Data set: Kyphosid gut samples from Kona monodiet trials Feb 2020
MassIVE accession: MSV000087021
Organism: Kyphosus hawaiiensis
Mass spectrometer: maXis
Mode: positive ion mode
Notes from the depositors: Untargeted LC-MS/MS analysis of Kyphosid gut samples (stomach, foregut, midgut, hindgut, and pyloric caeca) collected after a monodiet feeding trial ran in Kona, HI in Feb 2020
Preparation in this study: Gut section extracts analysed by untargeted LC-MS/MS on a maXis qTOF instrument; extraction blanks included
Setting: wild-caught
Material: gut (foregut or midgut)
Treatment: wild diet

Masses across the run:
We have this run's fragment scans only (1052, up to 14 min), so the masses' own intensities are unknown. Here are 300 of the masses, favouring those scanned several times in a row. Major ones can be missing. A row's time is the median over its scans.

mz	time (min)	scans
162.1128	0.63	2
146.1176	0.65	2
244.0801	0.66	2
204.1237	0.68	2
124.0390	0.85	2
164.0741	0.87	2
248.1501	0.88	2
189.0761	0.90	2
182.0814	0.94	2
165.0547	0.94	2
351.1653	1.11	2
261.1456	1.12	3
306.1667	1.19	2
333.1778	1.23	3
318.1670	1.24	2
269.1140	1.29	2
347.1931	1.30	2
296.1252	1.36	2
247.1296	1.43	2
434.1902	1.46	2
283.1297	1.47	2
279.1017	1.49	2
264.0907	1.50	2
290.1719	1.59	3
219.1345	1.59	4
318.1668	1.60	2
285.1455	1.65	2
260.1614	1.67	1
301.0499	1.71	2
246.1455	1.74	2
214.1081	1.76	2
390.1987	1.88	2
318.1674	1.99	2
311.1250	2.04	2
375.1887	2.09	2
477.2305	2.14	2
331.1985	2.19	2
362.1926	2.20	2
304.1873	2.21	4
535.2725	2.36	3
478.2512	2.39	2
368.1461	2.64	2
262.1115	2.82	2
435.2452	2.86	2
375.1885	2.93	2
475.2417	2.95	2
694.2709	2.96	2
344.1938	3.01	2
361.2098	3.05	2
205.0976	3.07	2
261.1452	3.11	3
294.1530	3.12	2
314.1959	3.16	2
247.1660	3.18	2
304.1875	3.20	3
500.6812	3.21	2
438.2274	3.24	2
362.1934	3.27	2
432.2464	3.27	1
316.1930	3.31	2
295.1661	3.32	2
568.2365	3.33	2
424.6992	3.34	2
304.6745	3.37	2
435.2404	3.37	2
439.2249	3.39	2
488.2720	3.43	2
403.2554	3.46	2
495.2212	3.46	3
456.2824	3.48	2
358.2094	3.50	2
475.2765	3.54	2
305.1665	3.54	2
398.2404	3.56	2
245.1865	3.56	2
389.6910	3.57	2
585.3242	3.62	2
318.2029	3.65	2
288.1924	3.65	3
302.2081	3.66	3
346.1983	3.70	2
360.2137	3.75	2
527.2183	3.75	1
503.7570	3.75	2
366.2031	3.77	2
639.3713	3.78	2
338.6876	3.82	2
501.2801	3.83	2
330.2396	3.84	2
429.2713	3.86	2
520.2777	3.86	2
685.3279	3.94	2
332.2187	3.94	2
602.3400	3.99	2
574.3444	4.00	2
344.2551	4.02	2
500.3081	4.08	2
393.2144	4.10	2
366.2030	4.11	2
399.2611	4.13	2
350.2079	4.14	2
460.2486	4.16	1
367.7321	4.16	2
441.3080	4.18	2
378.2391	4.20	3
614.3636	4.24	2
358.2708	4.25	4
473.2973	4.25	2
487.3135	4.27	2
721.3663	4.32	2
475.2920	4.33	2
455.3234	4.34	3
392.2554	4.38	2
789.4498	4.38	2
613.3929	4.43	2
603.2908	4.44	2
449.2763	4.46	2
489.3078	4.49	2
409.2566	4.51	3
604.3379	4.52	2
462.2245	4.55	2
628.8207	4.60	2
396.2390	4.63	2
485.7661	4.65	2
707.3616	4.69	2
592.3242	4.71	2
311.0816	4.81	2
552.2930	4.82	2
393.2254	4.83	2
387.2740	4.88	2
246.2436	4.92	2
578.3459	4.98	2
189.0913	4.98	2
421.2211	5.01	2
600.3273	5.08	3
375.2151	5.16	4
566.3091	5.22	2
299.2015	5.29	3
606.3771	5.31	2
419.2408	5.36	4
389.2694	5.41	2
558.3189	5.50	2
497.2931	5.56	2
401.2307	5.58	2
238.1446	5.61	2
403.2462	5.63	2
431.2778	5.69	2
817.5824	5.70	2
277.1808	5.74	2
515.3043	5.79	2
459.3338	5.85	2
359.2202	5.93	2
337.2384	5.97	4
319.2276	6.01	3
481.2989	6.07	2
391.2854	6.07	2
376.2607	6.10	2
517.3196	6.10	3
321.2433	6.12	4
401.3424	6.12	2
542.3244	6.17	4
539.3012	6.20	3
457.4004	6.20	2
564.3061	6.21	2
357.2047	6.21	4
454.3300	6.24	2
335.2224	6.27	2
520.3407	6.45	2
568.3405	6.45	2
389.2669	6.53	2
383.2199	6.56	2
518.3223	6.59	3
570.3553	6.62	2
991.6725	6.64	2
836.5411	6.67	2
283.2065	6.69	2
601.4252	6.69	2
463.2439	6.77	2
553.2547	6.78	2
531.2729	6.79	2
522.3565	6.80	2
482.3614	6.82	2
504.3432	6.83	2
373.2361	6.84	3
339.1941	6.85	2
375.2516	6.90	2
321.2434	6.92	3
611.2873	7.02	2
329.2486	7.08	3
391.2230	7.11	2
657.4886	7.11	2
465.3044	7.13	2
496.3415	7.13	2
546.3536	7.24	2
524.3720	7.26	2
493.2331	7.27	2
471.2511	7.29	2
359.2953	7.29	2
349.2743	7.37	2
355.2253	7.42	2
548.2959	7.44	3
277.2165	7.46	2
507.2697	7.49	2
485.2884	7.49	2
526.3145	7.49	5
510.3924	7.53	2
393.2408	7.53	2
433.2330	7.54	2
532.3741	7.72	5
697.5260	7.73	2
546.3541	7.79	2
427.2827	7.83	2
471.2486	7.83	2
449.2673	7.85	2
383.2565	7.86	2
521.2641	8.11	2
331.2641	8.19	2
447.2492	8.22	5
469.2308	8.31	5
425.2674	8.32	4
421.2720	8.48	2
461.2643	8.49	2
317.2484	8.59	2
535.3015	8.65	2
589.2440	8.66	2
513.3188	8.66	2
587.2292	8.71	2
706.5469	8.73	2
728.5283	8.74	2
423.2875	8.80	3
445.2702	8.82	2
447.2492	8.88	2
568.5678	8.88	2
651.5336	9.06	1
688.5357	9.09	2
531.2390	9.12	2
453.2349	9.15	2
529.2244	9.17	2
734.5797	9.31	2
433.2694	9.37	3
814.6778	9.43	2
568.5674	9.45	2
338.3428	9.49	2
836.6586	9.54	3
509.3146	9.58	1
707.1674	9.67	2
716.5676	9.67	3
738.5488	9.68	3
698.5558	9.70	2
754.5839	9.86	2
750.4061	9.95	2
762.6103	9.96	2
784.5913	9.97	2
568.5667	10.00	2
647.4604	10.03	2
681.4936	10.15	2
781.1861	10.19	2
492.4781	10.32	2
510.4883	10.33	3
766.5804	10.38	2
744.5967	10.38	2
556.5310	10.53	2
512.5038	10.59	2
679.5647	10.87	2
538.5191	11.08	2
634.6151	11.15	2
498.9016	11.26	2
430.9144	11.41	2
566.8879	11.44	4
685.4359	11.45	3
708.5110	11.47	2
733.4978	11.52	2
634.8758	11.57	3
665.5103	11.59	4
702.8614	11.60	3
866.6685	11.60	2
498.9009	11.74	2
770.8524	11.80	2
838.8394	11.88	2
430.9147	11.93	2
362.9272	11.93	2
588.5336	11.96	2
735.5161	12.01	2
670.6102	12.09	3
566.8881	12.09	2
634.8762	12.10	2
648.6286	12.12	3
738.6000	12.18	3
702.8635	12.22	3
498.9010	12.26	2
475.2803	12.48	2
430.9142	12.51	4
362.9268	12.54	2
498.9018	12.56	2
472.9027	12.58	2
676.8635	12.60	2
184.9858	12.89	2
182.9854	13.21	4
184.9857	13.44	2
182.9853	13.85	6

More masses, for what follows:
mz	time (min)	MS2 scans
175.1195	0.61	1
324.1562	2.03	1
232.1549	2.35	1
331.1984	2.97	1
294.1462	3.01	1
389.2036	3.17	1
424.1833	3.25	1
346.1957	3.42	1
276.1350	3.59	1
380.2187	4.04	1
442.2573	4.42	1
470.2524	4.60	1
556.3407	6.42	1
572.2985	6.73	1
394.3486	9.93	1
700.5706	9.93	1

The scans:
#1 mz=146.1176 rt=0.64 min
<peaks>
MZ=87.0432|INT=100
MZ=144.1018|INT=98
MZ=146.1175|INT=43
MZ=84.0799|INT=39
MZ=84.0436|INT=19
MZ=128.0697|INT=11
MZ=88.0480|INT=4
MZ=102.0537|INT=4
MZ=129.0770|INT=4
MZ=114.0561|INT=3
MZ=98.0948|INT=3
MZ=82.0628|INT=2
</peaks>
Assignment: Assigned product ions: 87.0432 C4H7O2+, 84.0799 C5H10N+, 84.0436 C4H6NO+. Tentatively Acetylcholine, CC(=O)OCC[N+](C)(C)C (C7H16NO2, [M]+). Confidence 0.55.
Candidates for C7H16NO2 [M]+, with the chance of each: Acetylcholine, CC(=O)OCC[N+](C)(C)C, p=0.55; Deoxycarnitine, C[N+](C)(C)CCCC(=O)O, p=0.09; not listed, p=0.36

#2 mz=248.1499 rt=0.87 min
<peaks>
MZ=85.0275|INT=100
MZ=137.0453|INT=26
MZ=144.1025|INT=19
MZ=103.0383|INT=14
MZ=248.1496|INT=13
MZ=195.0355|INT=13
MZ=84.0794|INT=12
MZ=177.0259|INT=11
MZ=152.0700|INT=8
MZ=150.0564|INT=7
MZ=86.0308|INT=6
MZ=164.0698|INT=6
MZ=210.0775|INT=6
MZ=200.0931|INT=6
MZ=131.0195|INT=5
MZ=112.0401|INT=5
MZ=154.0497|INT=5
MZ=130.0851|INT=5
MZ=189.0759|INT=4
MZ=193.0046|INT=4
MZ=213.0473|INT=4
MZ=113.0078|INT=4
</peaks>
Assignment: Fragment formulas: 103.0383 C4H7O3+, 85.0275 C4H5O2+. Level 3: CAR 4:0;O | C11H21NO5 | [M+H]+.

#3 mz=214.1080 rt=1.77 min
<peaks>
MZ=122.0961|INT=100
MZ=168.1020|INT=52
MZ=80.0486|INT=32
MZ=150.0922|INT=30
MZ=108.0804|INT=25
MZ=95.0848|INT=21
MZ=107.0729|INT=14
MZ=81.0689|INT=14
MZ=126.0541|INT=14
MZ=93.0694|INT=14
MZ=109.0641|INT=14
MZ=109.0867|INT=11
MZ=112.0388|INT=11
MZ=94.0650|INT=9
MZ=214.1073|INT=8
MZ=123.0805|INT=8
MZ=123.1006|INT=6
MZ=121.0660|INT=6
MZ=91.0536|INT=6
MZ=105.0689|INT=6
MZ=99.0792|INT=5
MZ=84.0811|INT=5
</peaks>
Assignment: Fragments: 168.1020 C9H14NO2+, 122.0961 C8H12N+, 108.0804 C7H10N+, 95.0848 C7H11+, 81.0689 C6H9+, 80.0486 C5H6N+. Tentative: kainic acid (C10H15NO4, [M+H]+), C=C(C)C1CNC(C(=O)O)C1CC(=O)O, or a close isomer.

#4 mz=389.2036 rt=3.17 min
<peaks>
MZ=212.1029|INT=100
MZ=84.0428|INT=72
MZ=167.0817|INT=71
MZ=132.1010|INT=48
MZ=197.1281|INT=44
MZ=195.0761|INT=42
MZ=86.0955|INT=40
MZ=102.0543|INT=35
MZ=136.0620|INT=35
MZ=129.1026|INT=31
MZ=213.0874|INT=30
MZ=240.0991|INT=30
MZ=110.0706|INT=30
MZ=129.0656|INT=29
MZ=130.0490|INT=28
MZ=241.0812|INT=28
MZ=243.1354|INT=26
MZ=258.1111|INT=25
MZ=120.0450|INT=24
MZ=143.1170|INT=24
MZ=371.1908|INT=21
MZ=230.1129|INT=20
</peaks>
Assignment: Assigned product ions: 212.1029 C9H14N3O3+, 197.1281 C10H17N2O2+, 167.0817 C8H11N2O2+, 132.1010 C6H14NO2+. [M+H]+ of C16H28N4O7; a weak lead is Glu-Gln-Leu, CC(C)CC(NC(=O)C(CCC(N)=O)NC(=O)C(N)CCC(=O)O)C(=O)O or something close to it. Confidence 0.51.
Candidates for C16H28N4O7 [M+H]+, with the chance of each: Glu-Gln-Leu, CC(C)CC(NC(=O)C(CCC(N)=O)NC(=O)C(N)CCC(=O)O)C(=O)O, p=0.18; Gln-Glu-Ile, CCC(C)C(NC(=O)C(CCC(=O)O)NC(=O)C(N)CCC(N)=O)C(=O)O, p=0.06; Gln-Glu-Leu, CC(C)CC(NC(=O)C(CCC(=O)O)NC(=O)C(N)CCC(N)=O)C(=O)O, p=0.05; Glu-Gln-Ile, CCC(C)C(NC(=O)C(CCC(N)=O)NC(=O)C(N)CCC(=O)O)C(=O)O, p=0.04; not listed, p=0.67

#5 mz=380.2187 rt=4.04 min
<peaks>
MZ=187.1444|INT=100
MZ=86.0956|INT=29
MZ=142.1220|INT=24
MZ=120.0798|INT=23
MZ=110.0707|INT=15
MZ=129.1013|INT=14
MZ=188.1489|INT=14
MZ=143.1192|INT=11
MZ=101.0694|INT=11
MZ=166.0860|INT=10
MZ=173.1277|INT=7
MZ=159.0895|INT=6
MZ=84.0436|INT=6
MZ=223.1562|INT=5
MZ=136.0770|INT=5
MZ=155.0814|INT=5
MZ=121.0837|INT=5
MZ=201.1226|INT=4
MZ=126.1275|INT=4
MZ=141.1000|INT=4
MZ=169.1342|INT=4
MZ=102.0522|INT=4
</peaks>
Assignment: Fragment formulas: 187.1444 C9H19N2O2+, 142.1220 C8H16NO+, 129.1013 C6H13N2O+, 120.0798 C8H10N+, 110.0707 C5H8N3+, 86.0956 C5H12N+. [M+H]+ of C19H29N3O5; a weak lead is Thr-Ile-Phe, CCC(C)C(NC(=O)C(N)C(C)O)C(=O)NC(Cc1ccccc1)C(=O)O or something close to it. Confidence 0.52. Class: Polypeptides.
Candidates for C19H29N3O5 [M+H]+, with the chance of each: Thr-Ile-Phe, CCC(C)C(NC(=O)C(N)C(C)O)C(=O)NC(Cc1ccccc1)C(=O)O, p=0.08; Ile-Thr-Phe, CCC(C)C(N)C(=O)NC(C(=O)NC(Cc1ccccc1)C(=O)O)C(C)O, p=0.05; Leu-Thr-Phe, CC(C)CC(N)C(=O)NC(C(=O)NC(Cc1ccccc1)C(=O)O)C(C)O, p=0.04; Thr-Leu-Phe, CC(C)CC(NC(=O)C(N)C(C)O)C(=O)NC(Cc1ccccc1)C(=O)O, p=0.04; not listed, p=0.79

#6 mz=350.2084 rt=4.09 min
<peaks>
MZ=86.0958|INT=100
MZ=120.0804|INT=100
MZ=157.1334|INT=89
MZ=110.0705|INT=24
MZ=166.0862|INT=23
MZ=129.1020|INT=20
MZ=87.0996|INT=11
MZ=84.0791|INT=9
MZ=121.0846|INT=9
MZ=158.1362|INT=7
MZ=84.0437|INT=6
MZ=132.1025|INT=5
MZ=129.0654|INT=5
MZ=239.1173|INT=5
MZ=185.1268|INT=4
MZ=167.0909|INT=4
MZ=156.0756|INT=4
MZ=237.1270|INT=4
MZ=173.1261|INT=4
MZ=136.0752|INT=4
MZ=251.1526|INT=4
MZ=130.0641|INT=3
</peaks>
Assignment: Peaks explained: 120.0804 C8H10N+, 86.0958 C5H12N+. [M+H]+ of C18H27N3O4; a weak lead is Ile-Ala-Phe, CCC(C)C(N)C(=O)NC(C)C(=O)NC(Cc1ccccc1)C(=O)O or something close to it. Confidence 0.67. Class: Polypeptides.

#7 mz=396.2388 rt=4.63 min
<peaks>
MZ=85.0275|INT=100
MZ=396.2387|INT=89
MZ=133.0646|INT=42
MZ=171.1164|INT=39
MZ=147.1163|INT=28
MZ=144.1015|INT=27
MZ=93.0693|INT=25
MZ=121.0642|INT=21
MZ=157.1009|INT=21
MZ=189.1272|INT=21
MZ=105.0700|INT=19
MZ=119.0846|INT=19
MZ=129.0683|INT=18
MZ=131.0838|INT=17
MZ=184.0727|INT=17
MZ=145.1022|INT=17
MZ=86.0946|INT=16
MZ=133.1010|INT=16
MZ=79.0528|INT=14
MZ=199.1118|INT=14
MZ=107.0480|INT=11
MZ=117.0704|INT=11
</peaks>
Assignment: Assigned product ions: 133.0646 C9H9O+, 85.0275 C4H5O2+. Fragments are those of a acylcarnitine. Mass fits CAR 14:4;O2, C21H33NO6, as [M+H]+.

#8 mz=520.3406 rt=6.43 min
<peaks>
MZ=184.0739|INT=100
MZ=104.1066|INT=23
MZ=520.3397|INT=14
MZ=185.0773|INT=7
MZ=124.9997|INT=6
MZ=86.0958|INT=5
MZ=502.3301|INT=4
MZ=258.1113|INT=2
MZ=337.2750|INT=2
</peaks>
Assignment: Peaks explained: 184.0739 C5H15NO4P+, 104.1066 C5H14NO+. Level 3: LPC 18:2 | C26H50NO7P | [M+H]+.

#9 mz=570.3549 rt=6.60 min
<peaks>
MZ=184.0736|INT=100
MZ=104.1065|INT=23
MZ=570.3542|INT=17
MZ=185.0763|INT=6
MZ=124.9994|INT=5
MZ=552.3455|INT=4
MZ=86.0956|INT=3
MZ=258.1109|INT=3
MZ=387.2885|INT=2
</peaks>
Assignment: Fragments: 184.0736 C5H15NO4P+, 124.9994 C2H6O4P+, 104.1065 C5H14NO+. Lipid: LPC 22:5 (C30H52NO7P, [M+H]+).

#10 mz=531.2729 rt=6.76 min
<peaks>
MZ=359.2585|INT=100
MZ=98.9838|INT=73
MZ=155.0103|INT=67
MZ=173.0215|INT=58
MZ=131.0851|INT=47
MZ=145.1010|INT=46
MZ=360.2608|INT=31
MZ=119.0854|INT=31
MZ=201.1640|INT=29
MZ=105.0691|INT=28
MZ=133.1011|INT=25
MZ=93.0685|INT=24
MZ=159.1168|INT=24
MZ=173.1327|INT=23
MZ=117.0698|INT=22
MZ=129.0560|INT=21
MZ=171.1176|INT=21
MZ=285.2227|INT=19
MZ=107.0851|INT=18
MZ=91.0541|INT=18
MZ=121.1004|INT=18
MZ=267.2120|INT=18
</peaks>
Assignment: Peaks explained: 359.2585 C23H35O3+, 155.0103 C3H8O5P+, 131.0851 C10H11+, 98.9838 H4O4P+. Tentatively the lipid LPG 20:5 (C26H43O9P, [M+H]+). Confidence 0.58.

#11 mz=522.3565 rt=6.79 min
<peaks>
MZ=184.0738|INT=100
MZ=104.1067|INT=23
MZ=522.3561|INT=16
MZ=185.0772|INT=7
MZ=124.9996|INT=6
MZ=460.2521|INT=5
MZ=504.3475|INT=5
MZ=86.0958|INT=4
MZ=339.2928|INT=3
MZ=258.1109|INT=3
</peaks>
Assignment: Peaks explained: 184.0738 C5H15NO4P+, 124.9996 C2H6O4P+, 104.1067 C5H14NO+. Lipid: LPC 18:1 (C26H52NO7P, [M+H]+).

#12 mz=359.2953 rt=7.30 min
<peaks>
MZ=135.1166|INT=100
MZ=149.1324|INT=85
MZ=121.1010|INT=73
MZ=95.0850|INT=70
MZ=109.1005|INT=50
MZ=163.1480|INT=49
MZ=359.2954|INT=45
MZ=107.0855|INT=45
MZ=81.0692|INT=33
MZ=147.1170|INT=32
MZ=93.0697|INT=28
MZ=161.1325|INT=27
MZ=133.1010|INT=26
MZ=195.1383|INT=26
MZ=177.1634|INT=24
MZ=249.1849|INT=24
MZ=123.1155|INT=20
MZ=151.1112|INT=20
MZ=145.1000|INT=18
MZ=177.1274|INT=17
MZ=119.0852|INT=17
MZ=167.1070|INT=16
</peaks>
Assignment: Assigned product ions: 149.1324 C11H17+, 135.1166 C10H15+, 121.1010 C9H13+, 95.0850 C7H11+. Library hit: Lithocholic acid; C24H40O3; [M+H-H2O]+; CC(CCC(=O)O)C1CCC2C3CCC4CC(O)CCC4(C)C3CCC12C. Class: Steroids and steroid derivatives.

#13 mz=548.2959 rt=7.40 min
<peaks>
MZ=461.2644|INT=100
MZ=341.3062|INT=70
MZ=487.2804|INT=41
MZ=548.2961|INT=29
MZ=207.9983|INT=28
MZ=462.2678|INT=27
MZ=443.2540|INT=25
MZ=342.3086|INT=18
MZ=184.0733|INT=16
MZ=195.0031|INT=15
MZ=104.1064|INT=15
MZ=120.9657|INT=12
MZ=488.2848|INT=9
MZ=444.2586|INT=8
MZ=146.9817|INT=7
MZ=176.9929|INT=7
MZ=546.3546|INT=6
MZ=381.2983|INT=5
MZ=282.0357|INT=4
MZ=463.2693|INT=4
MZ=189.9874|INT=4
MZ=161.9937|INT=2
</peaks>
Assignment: Assigned product ions: 487.2804 C23H45NaO7P+, 207.9983 C3H8NNaO6P+. Tentatively the lipid LPS 18:0 (C24H48NO9P, [M+Na]+). Confidence 0.64.

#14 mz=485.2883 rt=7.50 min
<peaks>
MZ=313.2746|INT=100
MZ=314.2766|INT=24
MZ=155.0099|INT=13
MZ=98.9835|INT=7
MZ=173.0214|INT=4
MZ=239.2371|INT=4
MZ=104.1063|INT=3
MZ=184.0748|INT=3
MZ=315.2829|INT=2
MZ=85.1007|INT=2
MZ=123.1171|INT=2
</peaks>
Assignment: Fragment formulas: 313.2746 C19H37O3+, 239.2371 C16H31O+, 173.0214 C3H10O6P+, 155.0099 C3H8O5P+. C22H45O9P, seen as [M+H]+: LPG 16:0. Compound class: lysophosphatidylglycerol.

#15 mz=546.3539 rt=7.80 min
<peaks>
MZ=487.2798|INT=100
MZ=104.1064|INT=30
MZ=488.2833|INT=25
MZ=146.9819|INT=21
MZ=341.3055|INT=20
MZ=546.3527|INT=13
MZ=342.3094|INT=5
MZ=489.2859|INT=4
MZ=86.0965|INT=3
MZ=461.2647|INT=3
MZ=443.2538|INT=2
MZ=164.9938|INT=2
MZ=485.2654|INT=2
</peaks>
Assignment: Peaks explained: 487.2798 C23H45NaO7P+, 104.1064 C5H14NO+. LPC 18:0, C26H54NO7P, [M+Na]+ (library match).

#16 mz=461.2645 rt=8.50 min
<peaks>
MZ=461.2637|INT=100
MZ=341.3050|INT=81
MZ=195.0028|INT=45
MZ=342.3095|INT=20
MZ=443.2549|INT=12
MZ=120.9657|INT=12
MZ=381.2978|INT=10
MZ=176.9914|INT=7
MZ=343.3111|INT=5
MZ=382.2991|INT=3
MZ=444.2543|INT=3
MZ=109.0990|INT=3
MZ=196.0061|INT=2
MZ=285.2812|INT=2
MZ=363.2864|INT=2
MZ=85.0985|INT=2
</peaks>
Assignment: Fragment formulas: 381.2978 C21H42NaO4+, 195.0028 C3H9NaO6P+, 176.9914 C3H7NaO5P+. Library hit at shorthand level: LPA 18:0 | C21H43O7P | [M+Na]+.

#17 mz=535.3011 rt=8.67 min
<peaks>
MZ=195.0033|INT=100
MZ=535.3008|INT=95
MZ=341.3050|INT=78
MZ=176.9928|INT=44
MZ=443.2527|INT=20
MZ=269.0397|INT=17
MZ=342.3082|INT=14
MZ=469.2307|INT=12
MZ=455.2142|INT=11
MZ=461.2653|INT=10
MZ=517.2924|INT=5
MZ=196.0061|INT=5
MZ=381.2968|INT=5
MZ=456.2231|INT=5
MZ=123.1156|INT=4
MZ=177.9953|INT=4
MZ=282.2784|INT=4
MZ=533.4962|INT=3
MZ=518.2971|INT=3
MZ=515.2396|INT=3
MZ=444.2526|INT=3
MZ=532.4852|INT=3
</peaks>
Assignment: Peaks explained: 341.3050 C21H41O3+, 195.0033 C3H9NaO6P+, 176.9928 C3H7NaO5P+. Likely the lipid LPG 18:0 (C24H49O9P, [M+Na]+). Confidence 0.87.

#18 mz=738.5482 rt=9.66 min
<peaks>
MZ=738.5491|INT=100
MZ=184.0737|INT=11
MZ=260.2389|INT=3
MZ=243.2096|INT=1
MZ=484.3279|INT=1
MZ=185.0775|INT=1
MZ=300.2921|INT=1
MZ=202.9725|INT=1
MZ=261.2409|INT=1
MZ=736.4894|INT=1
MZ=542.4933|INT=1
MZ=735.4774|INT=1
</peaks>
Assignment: Fragments: 243.2096 C18H27+, 202.9725 C6H4O6P+, 184.0737 C5H15NO4P+. ether phosphatidylcholine; PC O-34:5; C42H76NO7P; [M+H]+.

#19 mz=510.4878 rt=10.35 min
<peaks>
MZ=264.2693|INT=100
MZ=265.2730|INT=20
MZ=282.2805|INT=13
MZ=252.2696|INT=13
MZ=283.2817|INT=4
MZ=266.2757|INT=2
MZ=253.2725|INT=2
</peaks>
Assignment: [M+H]+ of Cer 18:1;O2/14:0, C32H63NO3 (rule-based lipid annotation).

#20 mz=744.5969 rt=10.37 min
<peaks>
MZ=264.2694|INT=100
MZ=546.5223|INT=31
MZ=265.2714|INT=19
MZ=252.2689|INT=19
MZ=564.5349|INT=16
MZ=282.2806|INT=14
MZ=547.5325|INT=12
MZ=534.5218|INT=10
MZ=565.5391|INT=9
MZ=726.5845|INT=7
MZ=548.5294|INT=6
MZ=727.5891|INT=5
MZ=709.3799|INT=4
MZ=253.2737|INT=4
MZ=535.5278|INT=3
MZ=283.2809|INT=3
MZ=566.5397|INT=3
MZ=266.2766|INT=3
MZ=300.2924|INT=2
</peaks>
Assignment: Assigned product ions: 546.5223 C36H68NO2+, 264.2694 C18H34N+, 252.2689 C17H34N+. Tentatively the lipid HexCer 36:1;O3 (C42H81NO9, [M+H]+). Confidence 0.60.

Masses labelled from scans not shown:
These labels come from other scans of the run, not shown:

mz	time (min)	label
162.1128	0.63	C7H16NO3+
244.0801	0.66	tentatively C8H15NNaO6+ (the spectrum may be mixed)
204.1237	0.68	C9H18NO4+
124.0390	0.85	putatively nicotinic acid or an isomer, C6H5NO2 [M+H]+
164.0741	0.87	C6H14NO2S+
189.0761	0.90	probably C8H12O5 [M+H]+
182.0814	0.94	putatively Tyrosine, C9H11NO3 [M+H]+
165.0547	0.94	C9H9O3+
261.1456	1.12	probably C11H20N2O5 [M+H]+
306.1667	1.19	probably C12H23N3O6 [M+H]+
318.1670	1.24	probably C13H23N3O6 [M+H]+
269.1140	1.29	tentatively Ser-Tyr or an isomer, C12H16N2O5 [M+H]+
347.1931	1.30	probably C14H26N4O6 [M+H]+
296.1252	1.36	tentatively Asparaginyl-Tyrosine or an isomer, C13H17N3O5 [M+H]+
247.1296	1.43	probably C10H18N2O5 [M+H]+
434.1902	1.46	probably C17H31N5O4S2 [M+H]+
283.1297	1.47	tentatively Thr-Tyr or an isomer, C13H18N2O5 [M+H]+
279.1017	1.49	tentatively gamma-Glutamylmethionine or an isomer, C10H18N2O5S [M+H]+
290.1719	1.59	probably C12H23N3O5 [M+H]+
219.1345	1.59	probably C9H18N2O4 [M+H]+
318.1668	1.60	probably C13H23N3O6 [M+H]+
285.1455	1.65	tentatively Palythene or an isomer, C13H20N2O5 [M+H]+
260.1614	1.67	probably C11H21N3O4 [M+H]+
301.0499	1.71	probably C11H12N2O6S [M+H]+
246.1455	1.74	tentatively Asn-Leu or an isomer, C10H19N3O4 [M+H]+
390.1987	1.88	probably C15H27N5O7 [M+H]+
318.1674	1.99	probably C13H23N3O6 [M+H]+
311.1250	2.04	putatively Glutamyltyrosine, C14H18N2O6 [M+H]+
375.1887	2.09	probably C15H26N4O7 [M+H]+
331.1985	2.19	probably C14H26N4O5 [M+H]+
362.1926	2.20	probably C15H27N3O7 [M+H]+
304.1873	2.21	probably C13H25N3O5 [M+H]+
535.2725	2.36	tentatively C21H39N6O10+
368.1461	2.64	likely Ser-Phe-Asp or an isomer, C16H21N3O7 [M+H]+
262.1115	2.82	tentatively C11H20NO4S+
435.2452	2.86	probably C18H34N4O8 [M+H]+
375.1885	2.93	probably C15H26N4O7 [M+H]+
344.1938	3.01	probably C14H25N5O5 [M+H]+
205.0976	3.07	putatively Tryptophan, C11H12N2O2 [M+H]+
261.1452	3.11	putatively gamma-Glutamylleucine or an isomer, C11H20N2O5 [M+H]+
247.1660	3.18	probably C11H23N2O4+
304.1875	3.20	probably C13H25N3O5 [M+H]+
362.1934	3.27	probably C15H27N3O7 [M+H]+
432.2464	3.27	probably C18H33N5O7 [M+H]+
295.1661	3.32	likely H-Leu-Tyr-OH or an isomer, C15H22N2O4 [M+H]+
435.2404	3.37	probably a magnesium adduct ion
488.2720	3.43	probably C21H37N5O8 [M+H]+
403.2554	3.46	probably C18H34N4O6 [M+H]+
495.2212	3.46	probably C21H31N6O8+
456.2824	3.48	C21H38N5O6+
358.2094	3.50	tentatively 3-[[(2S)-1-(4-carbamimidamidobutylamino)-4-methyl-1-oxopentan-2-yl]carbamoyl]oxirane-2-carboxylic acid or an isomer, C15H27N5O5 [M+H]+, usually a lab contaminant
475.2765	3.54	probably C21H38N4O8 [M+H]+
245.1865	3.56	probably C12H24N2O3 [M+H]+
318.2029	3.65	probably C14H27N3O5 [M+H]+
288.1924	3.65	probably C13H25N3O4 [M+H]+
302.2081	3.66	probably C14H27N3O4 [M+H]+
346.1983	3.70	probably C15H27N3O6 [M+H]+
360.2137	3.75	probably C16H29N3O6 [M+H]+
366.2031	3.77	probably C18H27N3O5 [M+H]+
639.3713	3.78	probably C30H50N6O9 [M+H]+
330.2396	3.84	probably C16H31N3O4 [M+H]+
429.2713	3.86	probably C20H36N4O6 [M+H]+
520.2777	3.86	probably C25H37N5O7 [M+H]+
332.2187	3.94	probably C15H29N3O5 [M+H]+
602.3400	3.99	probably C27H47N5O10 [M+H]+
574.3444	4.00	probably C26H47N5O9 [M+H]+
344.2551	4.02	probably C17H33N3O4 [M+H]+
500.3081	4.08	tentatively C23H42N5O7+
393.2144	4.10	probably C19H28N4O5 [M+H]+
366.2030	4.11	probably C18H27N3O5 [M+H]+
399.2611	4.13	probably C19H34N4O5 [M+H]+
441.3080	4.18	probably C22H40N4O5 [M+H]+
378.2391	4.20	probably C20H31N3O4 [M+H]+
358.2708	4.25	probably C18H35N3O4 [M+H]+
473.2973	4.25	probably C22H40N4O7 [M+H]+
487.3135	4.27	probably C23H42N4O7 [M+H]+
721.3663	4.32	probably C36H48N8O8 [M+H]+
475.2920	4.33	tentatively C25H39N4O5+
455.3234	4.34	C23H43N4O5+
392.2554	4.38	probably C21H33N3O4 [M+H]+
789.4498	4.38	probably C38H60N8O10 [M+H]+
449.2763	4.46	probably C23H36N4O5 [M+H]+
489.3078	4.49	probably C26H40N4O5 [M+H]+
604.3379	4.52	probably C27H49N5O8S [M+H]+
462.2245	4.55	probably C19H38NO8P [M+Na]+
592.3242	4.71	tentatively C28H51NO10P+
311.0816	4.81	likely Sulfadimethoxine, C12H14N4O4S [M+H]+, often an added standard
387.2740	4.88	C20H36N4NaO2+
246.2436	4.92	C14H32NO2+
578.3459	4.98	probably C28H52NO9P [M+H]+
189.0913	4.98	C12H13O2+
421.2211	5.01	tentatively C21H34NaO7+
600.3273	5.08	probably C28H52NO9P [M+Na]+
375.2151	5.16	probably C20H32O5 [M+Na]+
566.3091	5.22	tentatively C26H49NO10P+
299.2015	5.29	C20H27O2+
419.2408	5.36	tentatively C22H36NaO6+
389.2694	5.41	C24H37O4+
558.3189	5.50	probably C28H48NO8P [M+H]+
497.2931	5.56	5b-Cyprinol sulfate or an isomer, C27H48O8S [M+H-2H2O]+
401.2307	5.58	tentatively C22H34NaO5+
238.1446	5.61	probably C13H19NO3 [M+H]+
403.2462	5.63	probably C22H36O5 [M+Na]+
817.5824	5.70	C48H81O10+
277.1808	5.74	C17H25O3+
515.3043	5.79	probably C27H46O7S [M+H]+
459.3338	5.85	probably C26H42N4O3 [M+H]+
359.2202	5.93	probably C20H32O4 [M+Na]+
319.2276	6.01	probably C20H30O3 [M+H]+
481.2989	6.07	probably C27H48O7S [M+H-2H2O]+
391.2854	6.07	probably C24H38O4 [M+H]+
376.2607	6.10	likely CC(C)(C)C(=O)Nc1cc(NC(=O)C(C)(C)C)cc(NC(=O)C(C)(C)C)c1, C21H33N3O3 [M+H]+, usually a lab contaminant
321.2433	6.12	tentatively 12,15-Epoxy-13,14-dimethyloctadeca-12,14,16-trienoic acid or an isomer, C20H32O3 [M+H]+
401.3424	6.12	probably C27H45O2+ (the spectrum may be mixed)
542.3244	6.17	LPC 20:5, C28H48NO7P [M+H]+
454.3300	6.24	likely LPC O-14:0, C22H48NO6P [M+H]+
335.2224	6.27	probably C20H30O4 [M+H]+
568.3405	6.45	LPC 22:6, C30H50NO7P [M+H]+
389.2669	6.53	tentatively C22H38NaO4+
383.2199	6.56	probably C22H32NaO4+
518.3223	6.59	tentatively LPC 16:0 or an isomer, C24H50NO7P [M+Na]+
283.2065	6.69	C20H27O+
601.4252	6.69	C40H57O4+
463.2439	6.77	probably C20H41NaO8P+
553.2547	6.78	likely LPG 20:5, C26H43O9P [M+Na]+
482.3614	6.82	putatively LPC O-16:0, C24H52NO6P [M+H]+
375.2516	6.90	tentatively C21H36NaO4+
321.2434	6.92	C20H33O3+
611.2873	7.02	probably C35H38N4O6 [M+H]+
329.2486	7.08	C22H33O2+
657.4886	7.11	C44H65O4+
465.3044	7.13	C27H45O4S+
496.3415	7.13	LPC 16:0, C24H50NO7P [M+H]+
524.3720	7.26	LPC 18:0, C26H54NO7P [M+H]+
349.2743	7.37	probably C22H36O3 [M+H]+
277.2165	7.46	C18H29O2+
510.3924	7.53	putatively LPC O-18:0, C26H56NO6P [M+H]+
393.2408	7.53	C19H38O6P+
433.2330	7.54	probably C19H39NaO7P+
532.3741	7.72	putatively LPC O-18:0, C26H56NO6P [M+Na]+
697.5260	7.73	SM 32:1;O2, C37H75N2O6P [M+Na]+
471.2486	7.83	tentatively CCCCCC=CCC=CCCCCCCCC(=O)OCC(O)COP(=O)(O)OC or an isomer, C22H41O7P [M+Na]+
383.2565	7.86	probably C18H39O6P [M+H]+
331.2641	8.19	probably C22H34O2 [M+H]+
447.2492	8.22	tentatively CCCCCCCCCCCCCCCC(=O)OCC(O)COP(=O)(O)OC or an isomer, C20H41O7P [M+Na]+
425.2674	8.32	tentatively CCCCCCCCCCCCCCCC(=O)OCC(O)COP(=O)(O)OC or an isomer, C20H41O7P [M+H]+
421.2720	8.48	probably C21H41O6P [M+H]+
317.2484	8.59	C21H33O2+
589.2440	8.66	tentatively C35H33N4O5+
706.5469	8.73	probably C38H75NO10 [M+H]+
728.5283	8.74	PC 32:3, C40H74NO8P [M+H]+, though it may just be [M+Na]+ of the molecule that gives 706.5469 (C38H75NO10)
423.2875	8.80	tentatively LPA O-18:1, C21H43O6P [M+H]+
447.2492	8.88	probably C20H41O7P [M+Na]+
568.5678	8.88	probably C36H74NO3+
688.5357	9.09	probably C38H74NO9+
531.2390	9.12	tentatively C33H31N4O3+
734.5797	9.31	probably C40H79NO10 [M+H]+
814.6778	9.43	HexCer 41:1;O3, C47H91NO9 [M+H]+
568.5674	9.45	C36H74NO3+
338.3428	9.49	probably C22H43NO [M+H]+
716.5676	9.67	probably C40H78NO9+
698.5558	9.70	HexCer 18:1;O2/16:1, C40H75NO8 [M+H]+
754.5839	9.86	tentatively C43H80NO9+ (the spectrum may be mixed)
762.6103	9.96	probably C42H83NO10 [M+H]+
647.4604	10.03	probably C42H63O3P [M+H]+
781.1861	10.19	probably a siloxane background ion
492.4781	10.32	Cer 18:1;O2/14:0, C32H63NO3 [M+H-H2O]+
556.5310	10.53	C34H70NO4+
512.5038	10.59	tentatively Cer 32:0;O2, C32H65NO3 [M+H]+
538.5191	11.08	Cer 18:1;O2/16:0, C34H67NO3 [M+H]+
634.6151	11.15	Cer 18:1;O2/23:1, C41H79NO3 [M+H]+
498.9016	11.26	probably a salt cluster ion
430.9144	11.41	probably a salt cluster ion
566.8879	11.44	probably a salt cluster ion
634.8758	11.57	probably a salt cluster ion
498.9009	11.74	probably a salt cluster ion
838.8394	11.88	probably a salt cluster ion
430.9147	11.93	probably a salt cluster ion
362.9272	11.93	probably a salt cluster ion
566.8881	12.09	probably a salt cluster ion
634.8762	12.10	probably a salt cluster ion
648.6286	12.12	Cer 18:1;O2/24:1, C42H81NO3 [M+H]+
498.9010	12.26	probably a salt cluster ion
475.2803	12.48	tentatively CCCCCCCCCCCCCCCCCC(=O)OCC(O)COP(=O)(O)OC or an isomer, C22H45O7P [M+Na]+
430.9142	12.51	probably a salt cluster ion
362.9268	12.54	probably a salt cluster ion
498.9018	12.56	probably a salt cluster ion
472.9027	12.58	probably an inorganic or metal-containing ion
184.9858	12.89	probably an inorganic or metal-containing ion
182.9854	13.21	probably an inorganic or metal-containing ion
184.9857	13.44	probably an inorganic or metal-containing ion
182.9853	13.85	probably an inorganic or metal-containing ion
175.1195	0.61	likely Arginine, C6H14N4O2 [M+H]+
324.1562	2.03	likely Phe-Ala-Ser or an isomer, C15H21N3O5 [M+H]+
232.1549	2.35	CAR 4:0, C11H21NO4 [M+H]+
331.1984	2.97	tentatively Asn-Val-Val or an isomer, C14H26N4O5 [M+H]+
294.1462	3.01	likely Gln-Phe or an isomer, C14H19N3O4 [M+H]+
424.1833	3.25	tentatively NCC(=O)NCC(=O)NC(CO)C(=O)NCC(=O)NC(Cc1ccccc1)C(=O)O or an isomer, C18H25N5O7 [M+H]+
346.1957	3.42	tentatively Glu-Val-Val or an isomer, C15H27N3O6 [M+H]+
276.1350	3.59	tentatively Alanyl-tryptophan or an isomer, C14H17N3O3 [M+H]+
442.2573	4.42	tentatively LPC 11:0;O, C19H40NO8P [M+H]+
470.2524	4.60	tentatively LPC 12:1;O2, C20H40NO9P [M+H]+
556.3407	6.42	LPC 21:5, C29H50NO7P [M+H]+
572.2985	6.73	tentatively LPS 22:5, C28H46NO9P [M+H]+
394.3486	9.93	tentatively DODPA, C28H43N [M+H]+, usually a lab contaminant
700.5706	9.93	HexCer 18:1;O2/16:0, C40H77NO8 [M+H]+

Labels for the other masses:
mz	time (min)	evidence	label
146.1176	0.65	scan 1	tentatively Acetylcholine, C7H16NO2 [M]+
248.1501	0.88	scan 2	CAR 4:0;O, C11H21NO5 [M+H]+
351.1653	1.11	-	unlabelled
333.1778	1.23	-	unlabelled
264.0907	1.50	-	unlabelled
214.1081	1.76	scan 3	tentatively kainic acid or an isomer, C10H15NO4 [M+H]+
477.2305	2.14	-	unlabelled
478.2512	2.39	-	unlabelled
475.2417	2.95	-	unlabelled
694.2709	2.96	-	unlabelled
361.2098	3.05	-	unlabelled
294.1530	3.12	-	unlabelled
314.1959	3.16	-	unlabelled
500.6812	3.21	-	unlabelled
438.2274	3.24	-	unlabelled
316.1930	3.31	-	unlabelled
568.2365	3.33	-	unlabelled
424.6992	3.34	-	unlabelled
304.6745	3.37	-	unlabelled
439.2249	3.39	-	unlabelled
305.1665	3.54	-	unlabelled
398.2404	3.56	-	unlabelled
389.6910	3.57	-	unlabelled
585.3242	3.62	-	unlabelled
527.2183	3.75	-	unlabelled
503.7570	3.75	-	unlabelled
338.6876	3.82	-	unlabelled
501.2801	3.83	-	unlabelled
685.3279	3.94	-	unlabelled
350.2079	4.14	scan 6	tentatively Ile-Ala-Phe or an isomer, C18H27N3O4 [M+H]+
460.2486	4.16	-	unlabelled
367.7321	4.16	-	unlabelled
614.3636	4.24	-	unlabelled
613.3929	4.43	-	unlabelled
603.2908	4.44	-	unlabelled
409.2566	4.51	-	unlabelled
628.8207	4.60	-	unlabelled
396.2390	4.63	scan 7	CAR 14:4;O2, C21H33NO6 [M+H]+
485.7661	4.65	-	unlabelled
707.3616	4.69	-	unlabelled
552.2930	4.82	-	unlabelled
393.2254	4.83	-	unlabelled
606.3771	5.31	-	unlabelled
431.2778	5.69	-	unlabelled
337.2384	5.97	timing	probably [M+H]+ of the molecule that gives 359.2202 (C20H32O4)
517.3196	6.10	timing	probably [M+H]+ of the molecule that gives 481.2989 (C27H48O7S)
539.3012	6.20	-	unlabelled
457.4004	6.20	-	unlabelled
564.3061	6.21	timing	probably [M+Na]+ of the molecule that gives 542.3244 (LPC 20:5)
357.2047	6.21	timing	probably [M+Na]+ of the molecule that gives 335.2224 (C20H30O4)
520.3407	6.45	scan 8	LPC 18:2, C26H50NO7P [M+H]+
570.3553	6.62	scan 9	LPC 22:5, C30H52NO7P [M+H]+
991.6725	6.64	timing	probably [2M+H]+ of the molecule that gives 518.3223 (tentatively LPC 16:0 or an isomer)
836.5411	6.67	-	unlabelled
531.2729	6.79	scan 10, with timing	probably [M+H]+ of the molecule that gives 553.2547 (likely LPG 20:5)
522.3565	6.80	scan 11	LPC 18:1, C26H52NO7P [M+H]+
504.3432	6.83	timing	probably [M+Na]+ of the molecule that gives 482.3614 (putatively LPC O-16:0)
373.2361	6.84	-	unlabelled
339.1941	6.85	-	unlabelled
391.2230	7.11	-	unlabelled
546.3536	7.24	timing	probably [M+Na]+ of the molecule that gives 524.3720 (LPC 18:0)
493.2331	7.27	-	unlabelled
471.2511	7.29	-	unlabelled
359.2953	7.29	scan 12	putatively Lithocholic acid, C24H40O3 [M+H-H2O]+
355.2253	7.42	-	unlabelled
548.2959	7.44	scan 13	tentatively LPS 18:0, C24H48NO9P [M+Na]+
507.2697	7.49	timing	probably [M+Na]+ of the molecule that gives 485.2884 (putatively LPG 16:0)
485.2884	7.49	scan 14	putatively LPG 16:0, C22H45O9P [M+H]+
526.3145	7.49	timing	probably [M+H]+ of the molecule that gives 548.2959 (tentatively LPS 18:0)
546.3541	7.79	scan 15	putatively LPC 18:0, C26H54NO7P [M+Na]+
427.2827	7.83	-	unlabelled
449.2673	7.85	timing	probably [M+H]+ of the molecule that gives 471.2486 (tentatively CCCCCC=CCC=CCCCCCCCC(=O)OCC(O)COP(=O)(O)OC or an isomer)
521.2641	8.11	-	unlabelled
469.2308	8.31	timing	probably [M+2Na-H]+ of the molecule that gives 425.2674 (tentatively CCCCCCCCCCCCCCCC(=O)OCC(O)COP(=O)(O)OC or an isomer)
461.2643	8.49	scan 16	putatively LPA 18:0, C21H43O7P [M+Na]+
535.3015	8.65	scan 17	likely LPG 18:0, C24H49O9P [M+Na]+
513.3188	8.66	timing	probably [M+H]+ of the molecule that gives 535.3015 (likely LPG 18:0)
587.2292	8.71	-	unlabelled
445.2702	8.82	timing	probably [M+Na]+ of the molecule that gives 423.2875 (tentatively LPA O-18:1)
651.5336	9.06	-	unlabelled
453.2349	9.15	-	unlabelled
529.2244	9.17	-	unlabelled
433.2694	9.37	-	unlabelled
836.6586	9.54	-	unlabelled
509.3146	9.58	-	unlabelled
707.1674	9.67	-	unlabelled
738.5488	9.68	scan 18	PC O-34:5, C42H76NO7P [M+H]+
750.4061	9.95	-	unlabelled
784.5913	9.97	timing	probably [M+Na]+ of the molecule that gives 762.6103 (C42H83NO10)
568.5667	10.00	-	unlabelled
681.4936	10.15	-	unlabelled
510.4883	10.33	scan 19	Cer 18:1;O2/14:0, C32H63NO3 [M+H]+
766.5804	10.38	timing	probably [M+Na]+ of the molecule that gives 744.5967 (tentatively HexCer 36:1;O3)
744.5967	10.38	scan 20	tentatively HexCer 36:1;O3, C42H81NO9 [M+H]+
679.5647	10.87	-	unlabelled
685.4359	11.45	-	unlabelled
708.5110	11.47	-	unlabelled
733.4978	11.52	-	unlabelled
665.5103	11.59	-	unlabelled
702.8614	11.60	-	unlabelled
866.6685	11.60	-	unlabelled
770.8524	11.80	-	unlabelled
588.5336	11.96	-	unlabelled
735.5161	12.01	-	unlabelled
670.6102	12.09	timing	probably [M+Na]+ of the molecule that gives 648.6286 (Cer 18:1;O2/24:1)
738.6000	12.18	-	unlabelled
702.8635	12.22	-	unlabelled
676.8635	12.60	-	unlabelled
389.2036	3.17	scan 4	tentatively Glu-Gln-Leu or an isomer, C16H28N4O7 [M+H]+
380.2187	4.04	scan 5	tentatively Thr-Ile-Phe or an isomer, C19H29N3O5 [M+H]+

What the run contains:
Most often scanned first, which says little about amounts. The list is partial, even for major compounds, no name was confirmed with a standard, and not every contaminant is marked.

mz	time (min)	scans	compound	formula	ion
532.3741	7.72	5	putatively LPC O-18:0	C26H56NO6P	[M+Na]+
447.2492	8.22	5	tentatively CCCCCCCCCCCCCCCC(=O)OCC(O)COP(=O)(O)OC or an isomer	C20H41O7P	[M+Na]+
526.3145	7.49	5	tentatively LPS 18:0	C24H48NO9P	probably [M+H]+
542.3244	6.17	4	LPC 20:5	C28H48NO7P	[M+H]+
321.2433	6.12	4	tentatively 12,15-Epoxy-13,14-dimethyloctadeca-12,14,16-trienoic acid or an isomer	C20H32O3	[M+H]+
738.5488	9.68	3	PC O-34:5	C42H76NO7P	[M+H]+
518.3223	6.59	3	tentatively LPC 16:0 or an isomer	C24H50NO7P	[M+Na]+
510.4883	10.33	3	Cer 18:1;O2/14:0	C32H63NO3	[M+H]+
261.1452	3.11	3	putatively gamma-Glutamylleucine or an isomer	C11H20N2O5	[M+H]+
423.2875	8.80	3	tentatively LPA O-18:1	C21H43O6P	[M+H]+
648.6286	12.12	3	Cer 18:1;O2/24:1	C42H81NO3	[M+H]+
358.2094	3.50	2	tentatively 3-[[(2S)-1-(4-carbamimidamidobutylamino)-4-methyl-1-oxopentan-2-yl]carbamoyl]oxirane-2-carboxylic acid or an isomer, usually a lab contaminant	C15H27N5O5	[M+H]+
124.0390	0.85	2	putatively nicotinic acid or an isomer	C6H5NO2	[M+H]+
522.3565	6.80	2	LPC 18:1	C26H52NO7P	[M+H]+
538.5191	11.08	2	Cer 18:1;O2/16:0	C34H67NO3	[M+H]+
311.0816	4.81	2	likely Sulfadimethoxine, often an added standard	C12H14N4O4S	[M+H]+
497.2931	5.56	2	5b-Cyprinol sulfate or an isomer	C27H48O8S	[M+H-2H2O]+
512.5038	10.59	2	tentatively Cer 32:0;O2	C32H65NO3	[M+H]+
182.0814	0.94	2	putatively Tyrosine	C9H11NO3	[M+H]+
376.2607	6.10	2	likely CC(C)(C)C(=O)Nc1cc(NC(=O)C(C)(C)C)cc(NC(=O)C(C)(C)C)c1, usually a lab contaminant	C21H33N3O3	[M+H]+
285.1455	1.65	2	tentatively Palythene or an isomer	C13H20N2O5	[M+H]+
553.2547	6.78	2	likely LPG 20:5	C26H43O9P	[M+Na]+
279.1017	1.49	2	tentatively gamma-Glutamylmethionine or an isomer	C10H18N2O5S	[M+H]+
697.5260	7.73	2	SM 32:1;O2	C37H75N2O6P	[M+Na]+
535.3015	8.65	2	likely LPG 18:0	C24H49O9P	[M+Na]+
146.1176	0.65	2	tentatively Acetylcholine	C7H16NO2	[M]+
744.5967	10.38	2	tentatively HexCer 36:1;O3	C42H81NO9	[M+H]+
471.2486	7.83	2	tentatively CCCCCC=CCC=CCCCCCCCC(=O)OCC(O)COP(=O)(O)OC or an isomer	C22H41O7P	[M+Na]+
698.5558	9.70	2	HexCer 18:1;O2/16:1	C40H75NO8	[M+H]+
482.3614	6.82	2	putatively LPC O-16:0	C24H52NO6P	[M+H]+
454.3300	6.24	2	likely LPC O-14:0	C22H48NO6P	[M+H]+
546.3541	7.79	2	putatively LPC 18:0	C26H54NO7P	[M+Na]+
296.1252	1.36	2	tentatively Asparaginyl-Tyrosine or an isomer	C13H17N3O5	[M+H]+
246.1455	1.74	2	tentatively Asn-Leu or an isomer	C10H19N3O4	[M+H]+
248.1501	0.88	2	CAR 4:0;O	C11H21NO5	[M+H]+
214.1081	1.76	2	tentatively kainic acid or an isomer	C10H15NO4	[M+H]+
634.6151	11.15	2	Cer 18:1;O2/23:1	C41H79NO3	[M+H]+
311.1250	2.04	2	putatively Glutamyltyrosine	C14H18N2O6	[M+H]+
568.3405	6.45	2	LPC 22:6	C30H50NO7P	[M+H]+
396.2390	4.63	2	CAR 14:4;O2	C21H33NO6	[M+H]+
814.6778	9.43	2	HexCer 41:1;O3	C47H91NO9	[M+H]+
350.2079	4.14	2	tentatively Ile-Ala-Phe or an isomer	C18H27N3O4	[M+H]+
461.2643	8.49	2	putatively LPA 18:0	C21H43O7P	[M+Na]+
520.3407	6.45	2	LPC 18:2	C26H50NO7P	[M+H]+
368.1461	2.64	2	likely Ser-Phe-Asp or an isomer	C16H21N3O7	[M+H]+
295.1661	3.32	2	likely H-Leu-Tyr-OH or an isomer	C15H22N2O4	[M+H]+
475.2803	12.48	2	tentatively CCCCCCCCCCCCCCCCCC(=O)OCC(O)COP(=O)(O)OC or an isomer	C22H45O7P	[M+Na]+
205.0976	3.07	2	putatively Tryptophan	C11H12N2O2	[M+H]+
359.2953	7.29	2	putatively Lithocholic acid	C24H40O3	[M+H-H2O]+
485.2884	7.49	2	putatively LPG 16:0	C22H45O9P	[M+H]+
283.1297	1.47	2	tentatively Thr-Tyr or an isomer	C13H18N2O5	[M+H]+
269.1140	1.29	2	tentatively Ser-Tyr or an isomer	C12H16N2O5	[M+H]+
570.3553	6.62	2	LPC 22:5	C30H52NO7P	[M+H]+
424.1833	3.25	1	tentatively NCC(=O)NCC(=O)NC(CO)C(=O)NCC(=O)NC(Cc1ccccc1)C(=O)O or an isomer	C18H25N5O7	[M+H]+
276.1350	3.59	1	tentatively Alanyl-tryptophan or an isomer	C14H17N3O3	[M+H]+
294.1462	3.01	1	likely Gln-Phe or an isomer	C14H19N3O4	[M+H]+
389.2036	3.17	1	tentatively Glu-Gln-Leu or an isomer	C16H28N4O7	[M+H]+
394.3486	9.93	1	tentatively DODPA, usually a lab contaminant	C28H43N	[M+H]+
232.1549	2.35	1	CAR 4:0	C11H21NO4	[M+H]+
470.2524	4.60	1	tentatively LPC 12:1;O2	C20H40NO9P	[M+H]+
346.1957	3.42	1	tentatively Glu-Val-Val or an isomer	C15H27N3O6	[M+H]+
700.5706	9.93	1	HexCer 18:1;O2/16:0	C40H77NO8	[M+H]+
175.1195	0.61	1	likely Arginine	C6H14N4O2	[M+H]+
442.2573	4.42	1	tentatively LPC 11:0;O	C19H40NO8P	[M+H]+
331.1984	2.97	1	tentatively Asn-Val-Val or an isomer	C14H26N4O5	[M+H]+
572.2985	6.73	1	tentatively LPS 22:5	C28H46NO9P	[M+H]+
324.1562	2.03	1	likely Phe-Ala-Ser or an isomer	C15H21N3O5	[M+H]+
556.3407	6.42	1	LPC 21:5	C29H50NO7P	[M+H]+
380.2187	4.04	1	tentatively Thr-Ile-Phe or an isomer	C19H29N3O5	[M+H]+